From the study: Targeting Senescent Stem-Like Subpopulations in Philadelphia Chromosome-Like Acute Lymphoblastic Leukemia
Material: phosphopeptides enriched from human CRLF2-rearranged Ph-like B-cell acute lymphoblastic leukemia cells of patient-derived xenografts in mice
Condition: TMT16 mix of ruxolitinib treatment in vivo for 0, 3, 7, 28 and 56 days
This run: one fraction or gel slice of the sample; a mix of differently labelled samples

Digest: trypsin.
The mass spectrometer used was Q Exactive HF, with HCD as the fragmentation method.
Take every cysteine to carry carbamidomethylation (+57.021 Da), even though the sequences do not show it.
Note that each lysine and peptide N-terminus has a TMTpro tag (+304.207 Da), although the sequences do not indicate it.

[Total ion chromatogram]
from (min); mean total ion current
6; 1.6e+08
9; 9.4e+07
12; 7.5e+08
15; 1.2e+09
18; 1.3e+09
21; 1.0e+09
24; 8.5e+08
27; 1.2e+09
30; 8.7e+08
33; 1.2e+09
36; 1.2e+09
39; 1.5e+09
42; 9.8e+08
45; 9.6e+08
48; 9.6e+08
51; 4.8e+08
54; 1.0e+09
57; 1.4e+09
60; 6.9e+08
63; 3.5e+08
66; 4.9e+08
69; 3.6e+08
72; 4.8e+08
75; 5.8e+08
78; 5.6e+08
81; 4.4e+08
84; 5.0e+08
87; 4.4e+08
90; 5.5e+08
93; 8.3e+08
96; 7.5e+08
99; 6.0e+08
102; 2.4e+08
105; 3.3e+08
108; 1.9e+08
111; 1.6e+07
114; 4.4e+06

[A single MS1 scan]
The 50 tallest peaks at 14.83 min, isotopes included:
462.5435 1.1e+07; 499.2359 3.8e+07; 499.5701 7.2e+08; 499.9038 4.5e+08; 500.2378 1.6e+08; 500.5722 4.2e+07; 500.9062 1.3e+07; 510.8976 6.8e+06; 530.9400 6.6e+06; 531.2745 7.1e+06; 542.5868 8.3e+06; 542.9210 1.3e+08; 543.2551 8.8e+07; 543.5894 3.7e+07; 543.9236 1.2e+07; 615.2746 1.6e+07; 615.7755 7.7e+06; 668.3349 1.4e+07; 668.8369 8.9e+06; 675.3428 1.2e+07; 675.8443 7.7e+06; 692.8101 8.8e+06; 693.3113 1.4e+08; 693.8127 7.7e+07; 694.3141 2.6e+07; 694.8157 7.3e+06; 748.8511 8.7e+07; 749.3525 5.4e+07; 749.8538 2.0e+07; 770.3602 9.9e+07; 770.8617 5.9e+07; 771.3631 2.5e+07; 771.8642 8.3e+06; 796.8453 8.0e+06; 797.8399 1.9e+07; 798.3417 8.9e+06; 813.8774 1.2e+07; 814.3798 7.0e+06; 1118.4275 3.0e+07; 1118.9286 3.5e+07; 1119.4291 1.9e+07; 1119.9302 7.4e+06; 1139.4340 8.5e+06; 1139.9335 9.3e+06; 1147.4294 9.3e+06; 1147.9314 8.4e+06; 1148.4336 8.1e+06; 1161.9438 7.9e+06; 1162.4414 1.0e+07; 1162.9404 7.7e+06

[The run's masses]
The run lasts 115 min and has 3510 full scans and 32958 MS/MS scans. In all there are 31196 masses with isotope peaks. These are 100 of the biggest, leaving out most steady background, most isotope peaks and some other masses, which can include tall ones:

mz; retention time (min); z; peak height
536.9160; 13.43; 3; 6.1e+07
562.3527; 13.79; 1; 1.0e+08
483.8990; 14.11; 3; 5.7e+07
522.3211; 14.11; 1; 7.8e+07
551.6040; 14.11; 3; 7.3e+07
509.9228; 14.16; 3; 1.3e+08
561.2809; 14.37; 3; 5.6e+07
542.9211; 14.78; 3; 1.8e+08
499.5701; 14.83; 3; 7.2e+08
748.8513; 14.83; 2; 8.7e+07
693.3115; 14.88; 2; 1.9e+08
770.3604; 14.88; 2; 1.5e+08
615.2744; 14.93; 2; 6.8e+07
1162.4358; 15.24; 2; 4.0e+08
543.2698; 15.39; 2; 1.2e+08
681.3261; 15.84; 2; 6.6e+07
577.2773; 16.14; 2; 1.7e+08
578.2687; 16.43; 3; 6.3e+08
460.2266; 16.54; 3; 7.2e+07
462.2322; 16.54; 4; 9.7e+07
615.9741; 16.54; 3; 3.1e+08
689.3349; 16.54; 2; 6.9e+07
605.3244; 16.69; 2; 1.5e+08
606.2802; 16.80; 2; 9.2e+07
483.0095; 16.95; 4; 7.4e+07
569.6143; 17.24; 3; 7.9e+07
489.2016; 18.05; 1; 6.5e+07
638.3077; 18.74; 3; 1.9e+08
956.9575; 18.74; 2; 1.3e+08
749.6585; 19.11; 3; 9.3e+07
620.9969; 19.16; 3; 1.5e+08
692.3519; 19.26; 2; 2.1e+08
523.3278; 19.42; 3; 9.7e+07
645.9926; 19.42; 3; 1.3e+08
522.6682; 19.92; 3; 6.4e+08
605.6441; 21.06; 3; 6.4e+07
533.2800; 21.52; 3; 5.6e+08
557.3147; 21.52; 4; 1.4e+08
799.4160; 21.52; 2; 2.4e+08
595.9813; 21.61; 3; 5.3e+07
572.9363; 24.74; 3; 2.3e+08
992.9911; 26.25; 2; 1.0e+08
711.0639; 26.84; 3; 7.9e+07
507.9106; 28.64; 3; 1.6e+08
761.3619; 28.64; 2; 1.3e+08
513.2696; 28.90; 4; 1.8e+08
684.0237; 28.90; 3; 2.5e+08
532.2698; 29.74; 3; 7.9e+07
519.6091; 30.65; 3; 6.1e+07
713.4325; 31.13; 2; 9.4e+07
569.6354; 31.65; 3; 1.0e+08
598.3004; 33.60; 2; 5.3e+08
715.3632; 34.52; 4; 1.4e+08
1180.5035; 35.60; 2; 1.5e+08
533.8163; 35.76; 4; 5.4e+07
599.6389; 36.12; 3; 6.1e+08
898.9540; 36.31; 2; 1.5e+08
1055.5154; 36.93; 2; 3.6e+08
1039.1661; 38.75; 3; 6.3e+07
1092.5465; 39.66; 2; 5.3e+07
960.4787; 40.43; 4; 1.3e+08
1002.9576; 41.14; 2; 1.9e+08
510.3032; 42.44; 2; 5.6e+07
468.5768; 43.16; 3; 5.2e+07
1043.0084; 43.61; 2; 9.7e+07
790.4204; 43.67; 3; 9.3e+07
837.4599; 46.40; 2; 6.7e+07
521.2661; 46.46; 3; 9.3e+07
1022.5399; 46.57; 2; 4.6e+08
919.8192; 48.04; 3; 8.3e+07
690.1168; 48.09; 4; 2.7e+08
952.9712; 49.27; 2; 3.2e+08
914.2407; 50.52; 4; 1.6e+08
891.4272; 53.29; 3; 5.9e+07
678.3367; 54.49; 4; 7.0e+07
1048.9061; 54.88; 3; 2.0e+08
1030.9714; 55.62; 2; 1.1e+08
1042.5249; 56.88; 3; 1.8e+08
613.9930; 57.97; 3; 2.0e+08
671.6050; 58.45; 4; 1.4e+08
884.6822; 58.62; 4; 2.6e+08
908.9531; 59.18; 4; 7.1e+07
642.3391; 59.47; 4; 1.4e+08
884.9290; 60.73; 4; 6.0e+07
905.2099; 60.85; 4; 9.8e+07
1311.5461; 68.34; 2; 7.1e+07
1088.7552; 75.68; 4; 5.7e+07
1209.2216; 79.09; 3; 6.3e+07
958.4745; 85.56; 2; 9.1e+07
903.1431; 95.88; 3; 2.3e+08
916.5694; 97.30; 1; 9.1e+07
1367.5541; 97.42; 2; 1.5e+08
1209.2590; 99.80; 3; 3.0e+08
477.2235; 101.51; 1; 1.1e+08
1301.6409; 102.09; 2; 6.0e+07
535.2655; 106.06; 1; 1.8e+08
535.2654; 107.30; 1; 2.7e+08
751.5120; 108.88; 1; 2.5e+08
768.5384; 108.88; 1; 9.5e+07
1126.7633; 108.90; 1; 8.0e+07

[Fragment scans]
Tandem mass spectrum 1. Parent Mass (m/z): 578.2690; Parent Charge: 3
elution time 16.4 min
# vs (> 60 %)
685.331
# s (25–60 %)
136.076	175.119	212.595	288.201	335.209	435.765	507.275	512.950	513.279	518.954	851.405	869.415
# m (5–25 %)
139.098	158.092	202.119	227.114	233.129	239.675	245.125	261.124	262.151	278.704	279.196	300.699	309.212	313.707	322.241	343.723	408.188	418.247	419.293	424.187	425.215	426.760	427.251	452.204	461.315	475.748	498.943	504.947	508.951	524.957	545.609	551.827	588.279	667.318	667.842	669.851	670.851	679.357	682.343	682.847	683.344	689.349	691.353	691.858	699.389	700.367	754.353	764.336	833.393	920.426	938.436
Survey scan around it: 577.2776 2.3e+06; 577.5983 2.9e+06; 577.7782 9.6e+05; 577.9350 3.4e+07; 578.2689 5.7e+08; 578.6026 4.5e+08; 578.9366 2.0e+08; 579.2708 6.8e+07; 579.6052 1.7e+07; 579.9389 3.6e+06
Peak identities: y1 175.12, y2 262.15, y3 425.22, y4 588.28, y5 685.33, b1 461.32, b2++ 309.21, y1-NH3 158.09, y2-NH3 245.13, y3-NH3 408.19, y5-H2O 667.32, y6-H3PO4 754.35, y7-H3PO4 851.41, b2-NH3++ 300.70, b3-H3PO4++ 343.72, b5-H3PO4++ 475.75, prec-H3PO4+++ 545.61, int(PYY) 424.19, Imm-Y 136.08
Top candidate: RRS(+79.97)PS(+79.97)PYYSR
Confidence: 0.99

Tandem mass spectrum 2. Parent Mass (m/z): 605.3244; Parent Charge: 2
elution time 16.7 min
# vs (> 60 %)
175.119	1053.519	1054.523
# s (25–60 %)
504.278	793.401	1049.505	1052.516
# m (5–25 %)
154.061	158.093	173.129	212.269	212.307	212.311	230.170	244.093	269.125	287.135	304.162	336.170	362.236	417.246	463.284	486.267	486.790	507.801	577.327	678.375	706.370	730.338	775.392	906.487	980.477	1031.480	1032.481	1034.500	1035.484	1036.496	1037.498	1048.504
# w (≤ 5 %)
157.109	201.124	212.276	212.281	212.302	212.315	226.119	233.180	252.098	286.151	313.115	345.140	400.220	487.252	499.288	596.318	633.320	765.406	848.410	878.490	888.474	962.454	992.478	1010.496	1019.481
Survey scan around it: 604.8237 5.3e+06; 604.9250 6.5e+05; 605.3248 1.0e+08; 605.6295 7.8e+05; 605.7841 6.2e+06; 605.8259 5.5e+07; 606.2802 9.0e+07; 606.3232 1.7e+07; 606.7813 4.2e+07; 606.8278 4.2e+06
Peak identities: y1 175.12, y2 304.16, y3 417.25, y4 504.28, y5 633.32, y7 848.41, b1 362.24, b2 463.28, b3 577.33, b4 706.37, b5 793.40, b6 906.49, y1-H2O 157.11, y1-NH3 158.09, y2-H2O 286.15, y2-NH3 287.14, y3-NH3 400.22, y4-H2O 486.27, y4-NH3 487.25, y6-NH3 730.34, b5-H2O 775.39, b6-H2O 888.47, a4 678.38, a5 765.41, a6 878.49, prec-H2O++ 596.32, int(SL-CO) 173.13, int(SL) 201.12, int(NE) 244.09, int(TNE) 345.14
Top candidate: GTNESLER
Confidence: 0.99

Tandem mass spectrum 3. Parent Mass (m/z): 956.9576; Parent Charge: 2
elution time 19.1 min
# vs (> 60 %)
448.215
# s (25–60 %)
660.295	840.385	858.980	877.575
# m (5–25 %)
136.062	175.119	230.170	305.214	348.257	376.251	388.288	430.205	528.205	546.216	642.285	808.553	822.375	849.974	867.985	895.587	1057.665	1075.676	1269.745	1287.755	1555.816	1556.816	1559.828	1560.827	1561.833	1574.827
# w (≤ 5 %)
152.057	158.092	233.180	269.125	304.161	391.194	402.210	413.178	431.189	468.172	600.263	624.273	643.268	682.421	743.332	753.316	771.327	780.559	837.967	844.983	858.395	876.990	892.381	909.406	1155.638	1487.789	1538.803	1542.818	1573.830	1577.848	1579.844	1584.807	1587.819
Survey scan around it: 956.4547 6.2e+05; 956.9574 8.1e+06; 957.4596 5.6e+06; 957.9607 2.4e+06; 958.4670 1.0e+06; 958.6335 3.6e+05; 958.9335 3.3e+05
Peak identities: y1 175.12, y2 304.16, y3 391.19, y4 448.22, y6 660.30, b1 376.25, b2 808.55, y1-NH3 158.09, y4-H2O 430.21, y4-NH3 431.19, y5-NH3 546.22, y6-H2O 642.29, y6-NH3 643.27, y7-H3PO4 743.33, y8-H3PO4 840.39, b3-H3PO4 877.58, b5-H3PO4 1155.64, a1 348.26, a2 780.56, tag ion 305.21
Top candidate: AKS(+79.97)PT(+79.97)PDGSER
Confidence: 0.99

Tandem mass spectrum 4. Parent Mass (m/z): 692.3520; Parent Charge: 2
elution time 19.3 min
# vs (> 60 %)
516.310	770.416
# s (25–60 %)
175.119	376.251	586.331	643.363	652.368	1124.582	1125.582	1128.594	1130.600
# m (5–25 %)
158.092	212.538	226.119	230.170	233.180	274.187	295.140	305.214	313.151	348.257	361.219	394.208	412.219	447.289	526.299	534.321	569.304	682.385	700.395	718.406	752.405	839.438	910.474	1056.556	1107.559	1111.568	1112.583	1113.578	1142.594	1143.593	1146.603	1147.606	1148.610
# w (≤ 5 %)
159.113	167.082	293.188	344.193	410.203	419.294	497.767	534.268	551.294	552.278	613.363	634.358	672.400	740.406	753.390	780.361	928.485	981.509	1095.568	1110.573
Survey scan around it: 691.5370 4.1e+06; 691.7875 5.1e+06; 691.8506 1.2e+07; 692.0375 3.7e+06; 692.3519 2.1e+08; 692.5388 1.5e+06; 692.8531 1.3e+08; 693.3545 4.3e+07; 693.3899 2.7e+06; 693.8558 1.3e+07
Peak identities: y1 175.12, y2 274.19, y3 361.22, y5 586.33, y7 770.42, b1 376.25, b2 447.29, y1-NH3 158.09, y3-NH3 344.19, y5-NH3 569.30, y7-H2O 752.41, y7-NH3 753.39, y8-H3PO4 839.44, y9-H3PO4 910.47, b3-H3PO4 516.31, b4-H3PO4 613.36, b5-H3PO4 700.40, b5-H2O 780.36, a1 348.26, a2 419.29, prec-H3PO4++ 643.36, int(PQ) 226.12, int(SPQ-H2O) 295.14, int(SPQ) 313.15, int(PSPQ) 410.20, int(PQSV) 412.22, tag ion 305.21
Top candidate: AAS(+79.97)PSPQSVR
Confidence: 0.98

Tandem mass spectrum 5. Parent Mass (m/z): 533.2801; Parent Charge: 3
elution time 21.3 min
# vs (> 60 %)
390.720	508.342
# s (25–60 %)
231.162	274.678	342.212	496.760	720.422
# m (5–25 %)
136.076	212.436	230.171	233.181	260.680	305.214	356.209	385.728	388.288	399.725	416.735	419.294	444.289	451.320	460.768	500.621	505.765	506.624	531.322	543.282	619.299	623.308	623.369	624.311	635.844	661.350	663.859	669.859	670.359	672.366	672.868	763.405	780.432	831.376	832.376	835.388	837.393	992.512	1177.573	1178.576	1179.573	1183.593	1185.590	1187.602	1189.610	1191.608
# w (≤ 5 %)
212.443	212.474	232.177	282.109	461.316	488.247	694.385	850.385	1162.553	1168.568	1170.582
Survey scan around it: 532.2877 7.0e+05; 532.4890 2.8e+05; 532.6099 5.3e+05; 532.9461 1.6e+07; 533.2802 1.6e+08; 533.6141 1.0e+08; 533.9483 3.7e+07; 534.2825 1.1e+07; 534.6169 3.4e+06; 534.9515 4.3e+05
Peak identities: y1 451.32, y2 508.34, y3 623.37, y4 720.42, b1 461.32, b1++ 231.16, b2++ 274.68, b3++ 356.21, b2-NH3 531.32, b3-NH3 694.39, b4-H3PO4 780.43, b4-H3PO4++ 390.72, b6-H3PO4 992.51, b6-H3PO4++ 496.76, prec-H3PO4+++ 500.62, Imm-Y 136.08, tag ion 305.21
Top candidate: RSYS(+79.97)PDGK
Confidence: 0.99

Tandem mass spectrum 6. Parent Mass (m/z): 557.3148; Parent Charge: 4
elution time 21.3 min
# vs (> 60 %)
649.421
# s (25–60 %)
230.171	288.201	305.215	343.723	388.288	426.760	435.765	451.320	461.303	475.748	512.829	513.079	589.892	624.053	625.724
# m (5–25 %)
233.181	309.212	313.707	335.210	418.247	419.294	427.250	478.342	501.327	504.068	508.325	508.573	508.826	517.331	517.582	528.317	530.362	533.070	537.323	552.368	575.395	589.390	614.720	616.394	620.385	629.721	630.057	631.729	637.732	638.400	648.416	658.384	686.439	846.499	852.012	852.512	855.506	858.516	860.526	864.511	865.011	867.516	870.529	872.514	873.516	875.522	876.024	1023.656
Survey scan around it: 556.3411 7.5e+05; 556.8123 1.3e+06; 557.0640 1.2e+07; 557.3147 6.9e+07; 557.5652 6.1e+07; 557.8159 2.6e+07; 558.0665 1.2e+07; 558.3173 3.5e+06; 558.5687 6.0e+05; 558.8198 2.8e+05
Peak identities: y1 451.32, y2 552.37, y3 649.42, y5++ 589.89, b2++ 309.21, b3-H3PO4 686.44, b3-H3PO4++ 343.72, b5-H3PO4++ 475.75, tag ion 305.22
Top candidate: RRS(+79.97)PS(+79.97)PKPTK
Confidence: 0.99

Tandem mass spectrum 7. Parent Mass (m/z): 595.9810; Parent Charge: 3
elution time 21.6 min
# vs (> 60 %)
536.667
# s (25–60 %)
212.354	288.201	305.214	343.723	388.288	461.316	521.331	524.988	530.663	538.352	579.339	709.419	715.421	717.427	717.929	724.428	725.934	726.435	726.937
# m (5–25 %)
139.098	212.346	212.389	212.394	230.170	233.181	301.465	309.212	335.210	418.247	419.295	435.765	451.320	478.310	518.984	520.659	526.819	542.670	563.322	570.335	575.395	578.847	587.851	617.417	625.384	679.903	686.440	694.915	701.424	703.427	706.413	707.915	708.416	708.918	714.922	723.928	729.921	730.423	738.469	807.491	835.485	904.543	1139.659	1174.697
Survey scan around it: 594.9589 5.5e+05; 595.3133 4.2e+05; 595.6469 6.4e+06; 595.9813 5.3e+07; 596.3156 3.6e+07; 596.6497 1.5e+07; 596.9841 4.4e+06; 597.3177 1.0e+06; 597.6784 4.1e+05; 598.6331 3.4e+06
Peak identities: y1 451.32, y2 538.35, y3 625.38, y4 738.47, b1 461.32, b2 617.42, b2++ 309.21, y2-NH3 521.33, y5-H3PO4 807.49, y6-H3PO4 904.54, b3-H3PO4 686.44, b3-H3PO4++ 343.72, prec-H3PO4+++ 563.32, tag ion 305.21
Top candidate: RRS(+79.97)PS(+79.97)LSSK
Confidence: 0.90
Alternatives: RRS(+79.97)PSLS(+79.97)SK [0.10]
The doubt is over which residue is modified.

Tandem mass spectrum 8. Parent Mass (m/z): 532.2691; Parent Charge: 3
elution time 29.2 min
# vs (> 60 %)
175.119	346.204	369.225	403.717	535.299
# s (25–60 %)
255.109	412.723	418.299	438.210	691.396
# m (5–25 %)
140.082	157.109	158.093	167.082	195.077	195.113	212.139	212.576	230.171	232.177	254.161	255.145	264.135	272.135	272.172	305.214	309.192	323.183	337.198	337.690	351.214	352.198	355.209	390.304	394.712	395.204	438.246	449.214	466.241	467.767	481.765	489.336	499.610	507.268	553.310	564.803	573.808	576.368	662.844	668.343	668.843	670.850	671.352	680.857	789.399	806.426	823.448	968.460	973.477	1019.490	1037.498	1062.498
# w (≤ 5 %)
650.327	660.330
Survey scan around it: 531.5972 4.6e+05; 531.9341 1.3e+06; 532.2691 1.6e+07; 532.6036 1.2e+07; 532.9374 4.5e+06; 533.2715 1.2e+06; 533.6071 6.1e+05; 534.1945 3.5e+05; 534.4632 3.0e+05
Peak identities: y1 175.12, y2 272.17, y3 369.23, b1 418.30, b2 489.34, b3 576.37, b4 691.40, b5 806.43, b6++ 481.77, y1-H2O 157.11, y1-NH3 158.09, y2-H2O 254.16, y2-NH3 255.15, y3-H2O 351.21, y3-NH3 352.20, y4-H3PO4 438.25, y5-H3PO4 535.30, y6-H3PO4++ 346.20, y7-H3PO4++ 403.72, b8-H3PO4++ 564.80, a1 390.30, prec-H3PO4+++ 499.61, int(PP) 195.11, int(DR) 272.14, tag ion 305.21
Top candidate: LASDDRPS(+79.97)PPR
Confidence: 0.99

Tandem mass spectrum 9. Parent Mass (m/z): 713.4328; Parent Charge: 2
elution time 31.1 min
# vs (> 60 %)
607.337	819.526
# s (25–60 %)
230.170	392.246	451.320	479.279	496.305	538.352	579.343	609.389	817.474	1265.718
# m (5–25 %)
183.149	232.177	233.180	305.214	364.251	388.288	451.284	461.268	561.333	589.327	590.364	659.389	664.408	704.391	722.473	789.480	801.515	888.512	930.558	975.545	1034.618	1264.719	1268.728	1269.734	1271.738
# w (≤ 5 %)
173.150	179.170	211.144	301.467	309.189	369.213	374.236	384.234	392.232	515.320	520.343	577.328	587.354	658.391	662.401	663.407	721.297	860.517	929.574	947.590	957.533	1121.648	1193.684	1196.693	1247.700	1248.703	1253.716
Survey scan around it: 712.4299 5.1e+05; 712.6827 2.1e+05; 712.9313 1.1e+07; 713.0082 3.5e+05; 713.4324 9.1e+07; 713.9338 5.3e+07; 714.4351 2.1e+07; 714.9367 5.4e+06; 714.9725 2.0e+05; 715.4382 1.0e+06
Peak identities: y1 451.32, y2 538.35, y3 609.39, y4 722.47, y5 819.53, y6 947.59, y7 1034.62, b1 392.25, b2 479.28, b3 607.34, b4 704.39, b5 817.47, b6 888.51, b7 975.55, y2-H2O 520.34, y5-H2O 801.52, y6-H2O 929.57, y6-NH3 930.56, b2-H2O 461.27, b3-H2O 589.33, b7-H2O 957.53, a1 364.25, a2 451.28, a3 579.34, a5 789.48, a6 860.52, int(PL-CO) 183.15, int(PL) 211.14, int(PLAS) 369.21, tag ion 305.21
Top candidate: SSQPLASK
Confidence: 0.99

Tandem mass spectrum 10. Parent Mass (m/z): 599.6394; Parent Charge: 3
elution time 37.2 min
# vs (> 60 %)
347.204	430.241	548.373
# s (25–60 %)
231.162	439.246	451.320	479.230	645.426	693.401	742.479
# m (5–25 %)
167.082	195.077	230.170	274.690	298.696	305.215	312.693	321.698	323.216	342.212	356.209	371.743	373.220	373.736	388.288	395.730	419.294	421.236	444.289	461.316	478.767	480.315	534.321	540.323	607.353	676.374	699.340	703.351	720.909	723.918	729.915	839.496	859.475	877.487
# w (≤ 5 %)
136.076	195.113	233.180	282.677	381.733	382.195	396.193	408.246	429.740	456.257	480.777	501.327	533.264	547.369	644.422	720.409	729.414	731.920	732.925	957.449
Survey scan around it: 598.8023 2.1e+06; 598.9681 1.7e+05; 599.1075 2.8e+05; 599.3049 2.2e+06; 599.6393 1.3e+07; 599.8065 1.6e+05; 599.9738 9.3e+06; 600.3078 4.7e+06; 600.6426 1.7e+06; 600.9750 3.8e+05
Peak identities: y1 451.32, y2 548.37, y2++ 274.69, y3 645.43, y3++ 323.22, y4 742.48, y4++ 371.74, b1 461.32, b1++ 231.16, b2++ 312.69, b3++ 396.19, b2-NH3 607.35, b3-H3PO4 693.40, b3-H3PO4++ 347.20, b4-H3PO4++ 395.73, b5-H3PO4 957.45, b5-H3PO4++ 479.23, int(PP) 195.11, Imm-Y 136.08, tag ion 305.22
Top candidate: RYS(+79.97)PS(+79.97)PPPK
Confidence: 0.99

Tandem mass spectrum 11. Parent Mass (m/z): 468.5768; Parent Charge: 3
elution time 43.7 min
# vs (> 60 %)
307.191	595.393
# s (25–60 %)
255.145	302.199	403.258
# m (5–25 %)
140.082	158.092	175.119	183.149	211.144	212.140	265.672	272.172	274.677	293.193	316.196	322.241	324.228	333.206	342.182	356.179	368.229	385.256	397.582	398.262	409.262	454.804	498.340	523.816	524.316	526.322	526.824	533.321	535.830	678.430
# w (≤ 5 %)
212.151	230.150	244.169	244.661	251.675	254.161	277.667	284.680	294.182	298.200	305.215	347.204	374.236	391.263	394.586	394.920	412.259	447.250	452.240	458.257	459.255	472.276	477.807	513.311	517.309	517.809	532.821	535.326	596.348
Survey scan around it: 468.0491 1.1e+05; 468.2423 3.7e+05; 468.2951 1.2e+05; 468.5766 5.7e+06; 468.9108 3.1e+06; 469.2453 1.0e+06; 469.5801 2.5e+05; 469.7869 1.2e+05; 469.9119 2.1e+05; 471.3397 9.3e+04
Peak identities: y1 175.12, y2 272.17, y3 385.26, y4 498.34, y5 595.39, y5++ 298.20, y1-NH3 158.09, y2-H2O 254.16, y2-NH3 255.15, y3-NH3 368.23, y6-H3PO4 678.43, b2-H3PO4++ 265.67, b3-H3PO4++ 356.18, int(PLL) 324.23, tag ion 305.22
Top candidate: S(+79.97)RT(+79.97)PLLPR
Confidence: 0.99

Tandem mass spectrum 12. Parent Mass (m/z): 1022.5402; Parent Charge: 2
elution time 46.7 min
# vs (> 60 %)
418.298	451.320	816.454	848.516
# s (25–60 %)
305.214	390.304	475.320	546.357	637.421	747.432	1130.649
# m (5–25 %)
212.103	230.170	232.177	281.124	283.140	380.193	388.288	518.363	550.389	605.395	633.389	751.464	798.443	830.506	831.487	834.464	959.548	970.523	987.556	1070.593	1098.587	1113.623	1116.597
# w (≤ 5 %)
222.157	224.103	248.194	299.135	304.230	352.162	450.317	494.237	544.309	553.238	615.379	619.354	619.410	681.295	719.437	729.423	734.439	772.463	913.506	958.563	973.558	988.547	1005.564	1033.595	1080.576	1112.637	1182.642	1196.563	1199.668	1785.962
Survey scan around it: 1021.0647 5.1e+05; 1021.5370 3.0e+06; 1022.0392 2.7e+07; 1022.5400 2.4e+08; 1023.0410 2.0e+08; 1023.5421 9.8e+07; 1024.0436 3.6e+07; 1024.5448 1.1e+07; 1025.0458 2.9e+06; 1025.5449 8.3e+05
Peak identities: y1 451.32, y2 550.39, y3 637.42, y4 751.46, y5 848.52, y7 1033.60, y8 1130.65, b1 418.30, b2 475.32, b3 546.36, b4 633.39, b5 747.43, b9 1196.56, y3-H2O 619.41, y4-NH3 734.44, y5-H2O 830.51, y5-NH3 831.49, y6-H2O 958.56, y6-NH3 959.55, y8-H2O 1112.64, y8-NH3 1113.62, y9-H3PO4 1199.67, b4-H2O 615.38, b5-H2O 729.42, b6-H3PO4 816.45, b7-H3PO4 913.51, b8-H3PO4 970.52, b9-H3PO4 1098.59, a1 390.30, a3 518.36, a4 605.40, a5 719.44, prec-H3PO4++ 973.56, int(PN) 212.10, int(PNS-H2O) 281.12, int(PGQ) 283.14, int(PNS) 299.14, int(PGQP) 380.19, int(PGQPN) 494.24, tag ion 305.21
Top candidate: LGASNS(+79.97)PGQPNSVK
Confidence: 0.99

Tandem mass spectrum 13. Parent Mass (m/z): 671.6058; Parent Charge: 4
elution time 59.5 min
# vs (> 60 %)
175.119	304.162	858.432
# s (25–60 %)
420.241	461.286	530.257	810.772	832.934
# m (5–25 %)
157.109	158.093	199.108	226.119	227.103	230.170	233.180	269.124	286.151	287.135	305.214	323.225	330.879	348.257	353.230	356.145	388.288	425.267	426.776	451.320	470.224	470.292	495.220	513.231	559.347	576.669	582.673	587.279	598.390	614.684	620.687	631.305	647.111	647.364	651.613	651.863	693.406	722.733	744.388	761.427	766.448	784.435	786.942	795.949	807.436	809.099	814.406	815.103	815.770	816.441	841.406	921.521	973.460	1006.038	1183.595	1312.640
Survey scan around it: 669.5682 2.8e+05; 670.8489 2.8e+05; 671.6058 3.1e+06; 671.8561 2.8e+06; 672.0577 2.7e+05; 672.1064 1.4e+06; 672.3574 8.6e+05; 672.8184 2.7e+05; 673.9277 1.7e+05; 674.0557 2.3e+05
Peak identities: y1 175.12, y2 304.16, y4 530.26, y5 631.31, y6 744.39, y7 858.43, y8 973.46, y10 1183.60, y11 1312.64, y14++ 832.93, b1 420.24, b2++ 426.78, y1-H2O 157.11, y1-NH3 158.09, y2-H2O 286.15, y2-NH3 287.14, y4-NH3 513.23, y7-NH3 841.41, b3-H3PO4++ 461.29, b5-H3PO4++ 559.35, b11-H3PO4++ 921.52, prec-H3PO4++++ 647.11, int(TP) 199.11, int(EP) 227.10, int(PVR) 353.23, int(PEE) 356.15, tag ion 305.21, prec-H3PO4++++ M+1 647.36
Top candidate: DKS(+79.97)PVREPIDNLTPEER
Confidence: 0.99

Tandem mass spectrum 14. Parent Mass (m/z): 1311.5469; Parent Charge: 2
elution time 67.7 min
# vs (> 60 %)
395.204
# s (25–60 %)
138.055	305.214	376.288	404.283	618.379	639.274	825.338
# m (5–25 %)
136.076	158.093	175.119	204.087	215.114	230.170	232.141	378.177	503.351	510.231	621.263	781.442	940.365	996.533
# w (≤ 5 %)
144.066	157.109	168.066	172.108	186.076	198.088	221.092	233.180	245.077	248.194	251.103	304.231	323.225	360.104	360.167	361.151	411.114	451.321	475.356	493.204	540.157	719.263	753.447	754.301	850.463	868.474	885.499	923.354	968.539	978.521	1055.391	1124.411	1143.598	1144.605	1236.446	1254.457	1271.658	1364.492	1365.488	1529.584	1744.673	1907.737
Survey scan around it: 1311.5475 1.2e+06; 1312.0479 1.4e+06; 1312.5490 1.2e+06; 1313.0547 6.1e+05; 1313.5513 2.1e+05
Peak identities: y1 175.12, y2 232.14, y3 395.20, y4 510.23, y5 639.27, y6 754.30, y7 825.34, y8 940.37, y9 1055.39, b1 404.28, b2 503.35, b3 618.38, b4 781.44, b5 868.47, b6 996.53, b7 1143.60, b8 1271.66, y1-H2O 157.11, y1-NH3 158.09, y2-NH3 215.11, y3-NH3 378.18, y4-NH3 493.20, y5-H2O 621.26, y10-H3PO4 1124.41, b5-H2O 850.46, b6-H2O 978.52, a1 376.29, a2 475.36, a4 753.45, a6 968.54, int(YG) 221.09, int(DE) 245.08, int(YS) 251.10, int(DED) 360.10, Imm-Y 136.08, tag ion 305.21, b7 M+1 1144.61
Top candidate: VVDYSQFQES(+79.97)DDADEDYGR
Confidence: 0.99

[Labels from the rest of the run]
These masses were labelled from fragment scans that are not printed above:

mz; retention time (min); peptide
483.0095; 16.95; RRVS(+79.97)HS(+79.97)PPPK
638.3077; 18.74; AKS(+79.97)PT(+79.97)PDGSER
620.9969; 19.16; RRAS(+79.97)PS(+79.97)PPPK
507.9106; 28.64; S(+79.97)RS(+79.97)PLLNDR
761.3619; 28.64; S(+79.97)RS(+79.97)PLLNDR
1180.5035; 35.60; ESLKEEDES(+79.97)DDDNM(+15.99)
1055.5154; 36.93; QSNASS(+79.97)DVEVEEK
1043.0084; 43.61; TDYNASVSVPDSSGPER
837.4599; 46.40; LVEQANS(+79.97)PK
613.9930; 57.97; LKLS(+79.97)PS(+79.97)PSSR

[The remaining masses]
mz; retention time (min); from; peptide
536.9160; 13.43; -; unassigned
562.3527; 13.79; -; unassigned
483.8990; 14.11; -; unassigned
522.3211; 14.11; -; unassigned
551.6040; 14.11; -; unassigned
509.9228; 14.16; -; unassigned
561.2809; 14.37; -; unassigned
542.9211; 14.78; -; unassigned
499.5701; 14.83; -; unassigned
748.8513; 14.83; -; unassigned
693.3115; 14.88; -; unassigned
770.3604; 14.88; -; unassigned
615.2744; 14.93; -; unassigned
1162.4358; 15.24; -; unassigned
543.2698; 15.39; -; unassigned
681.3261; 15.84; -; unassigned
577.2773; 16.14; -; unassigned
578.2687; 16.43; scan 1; RRS(+79.97)PS(+79.97)PYYSR
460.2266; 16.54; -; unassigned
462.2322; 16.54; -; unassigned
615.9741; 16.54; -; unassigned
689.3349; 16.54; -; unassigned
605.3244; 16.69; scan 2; GTNESLER
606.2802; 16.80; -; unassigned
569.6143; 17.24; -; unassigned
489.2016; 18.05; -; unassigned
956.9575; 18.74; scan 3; AKS(+79.97)PT(+79.97)PDGSER
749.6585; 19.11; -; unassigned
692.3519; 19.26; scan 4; AAS(+79.97)PSPQSVR
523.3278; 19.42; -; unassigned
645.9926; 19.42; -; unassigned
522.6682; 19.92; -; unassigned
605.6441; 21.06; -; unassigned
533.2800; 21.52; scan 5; RSYS(+79.97)PDGK
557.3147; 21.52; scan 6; RRS(+79.97)PS(+79.97)PKPTK
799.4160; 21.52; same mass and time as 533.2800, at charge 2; RSYS(+79.97)PDGK
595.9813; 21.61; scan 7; RRS(+79.97)PS(+79.97)LSSK (site uncertain)
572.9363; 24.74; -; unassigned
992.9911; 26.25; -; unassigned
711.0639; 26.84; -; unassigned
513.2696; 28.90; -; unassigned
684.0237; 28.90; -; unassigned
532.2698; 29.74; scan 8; LASDDRPS(+79.97)PPR
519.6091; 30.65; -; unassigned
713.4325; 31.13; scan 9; SSQPLASK
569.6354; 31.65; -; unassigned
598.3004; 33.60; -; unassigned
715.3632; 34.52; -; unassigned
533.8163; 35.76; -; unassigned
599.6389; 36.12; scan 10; RYS(+79.97)PS(+79.97)PPPK
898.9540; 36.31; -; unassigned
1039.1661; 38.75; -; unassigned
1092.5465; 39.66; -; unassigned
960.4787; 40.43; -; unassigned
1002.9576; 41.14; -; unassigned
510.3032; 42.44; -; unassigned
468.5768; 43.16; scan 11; S(+79.97)RT(+79.97)PLLPR
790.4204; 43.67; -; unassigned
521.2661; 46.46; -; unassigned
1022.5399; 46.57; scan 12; LGASNS(+79.97)PGQPNSVK
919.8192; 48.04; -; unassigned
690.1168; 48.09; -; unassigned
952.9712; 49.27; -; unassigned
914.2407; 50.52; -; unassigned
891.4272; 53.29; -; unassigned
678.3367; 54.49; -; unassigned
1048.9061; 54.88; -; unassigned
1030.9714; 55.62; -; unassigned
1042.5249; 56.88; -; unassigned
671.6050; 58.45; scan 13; DKS(+79.97)PVREPIDNLTPEER
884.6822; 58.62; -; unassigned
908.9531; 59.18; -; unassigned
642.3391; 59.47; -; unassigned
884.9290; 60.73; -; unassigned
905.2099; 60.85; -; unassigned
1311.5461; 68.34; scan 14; VVDYSQFQES(+79.97)DDADEDYGR
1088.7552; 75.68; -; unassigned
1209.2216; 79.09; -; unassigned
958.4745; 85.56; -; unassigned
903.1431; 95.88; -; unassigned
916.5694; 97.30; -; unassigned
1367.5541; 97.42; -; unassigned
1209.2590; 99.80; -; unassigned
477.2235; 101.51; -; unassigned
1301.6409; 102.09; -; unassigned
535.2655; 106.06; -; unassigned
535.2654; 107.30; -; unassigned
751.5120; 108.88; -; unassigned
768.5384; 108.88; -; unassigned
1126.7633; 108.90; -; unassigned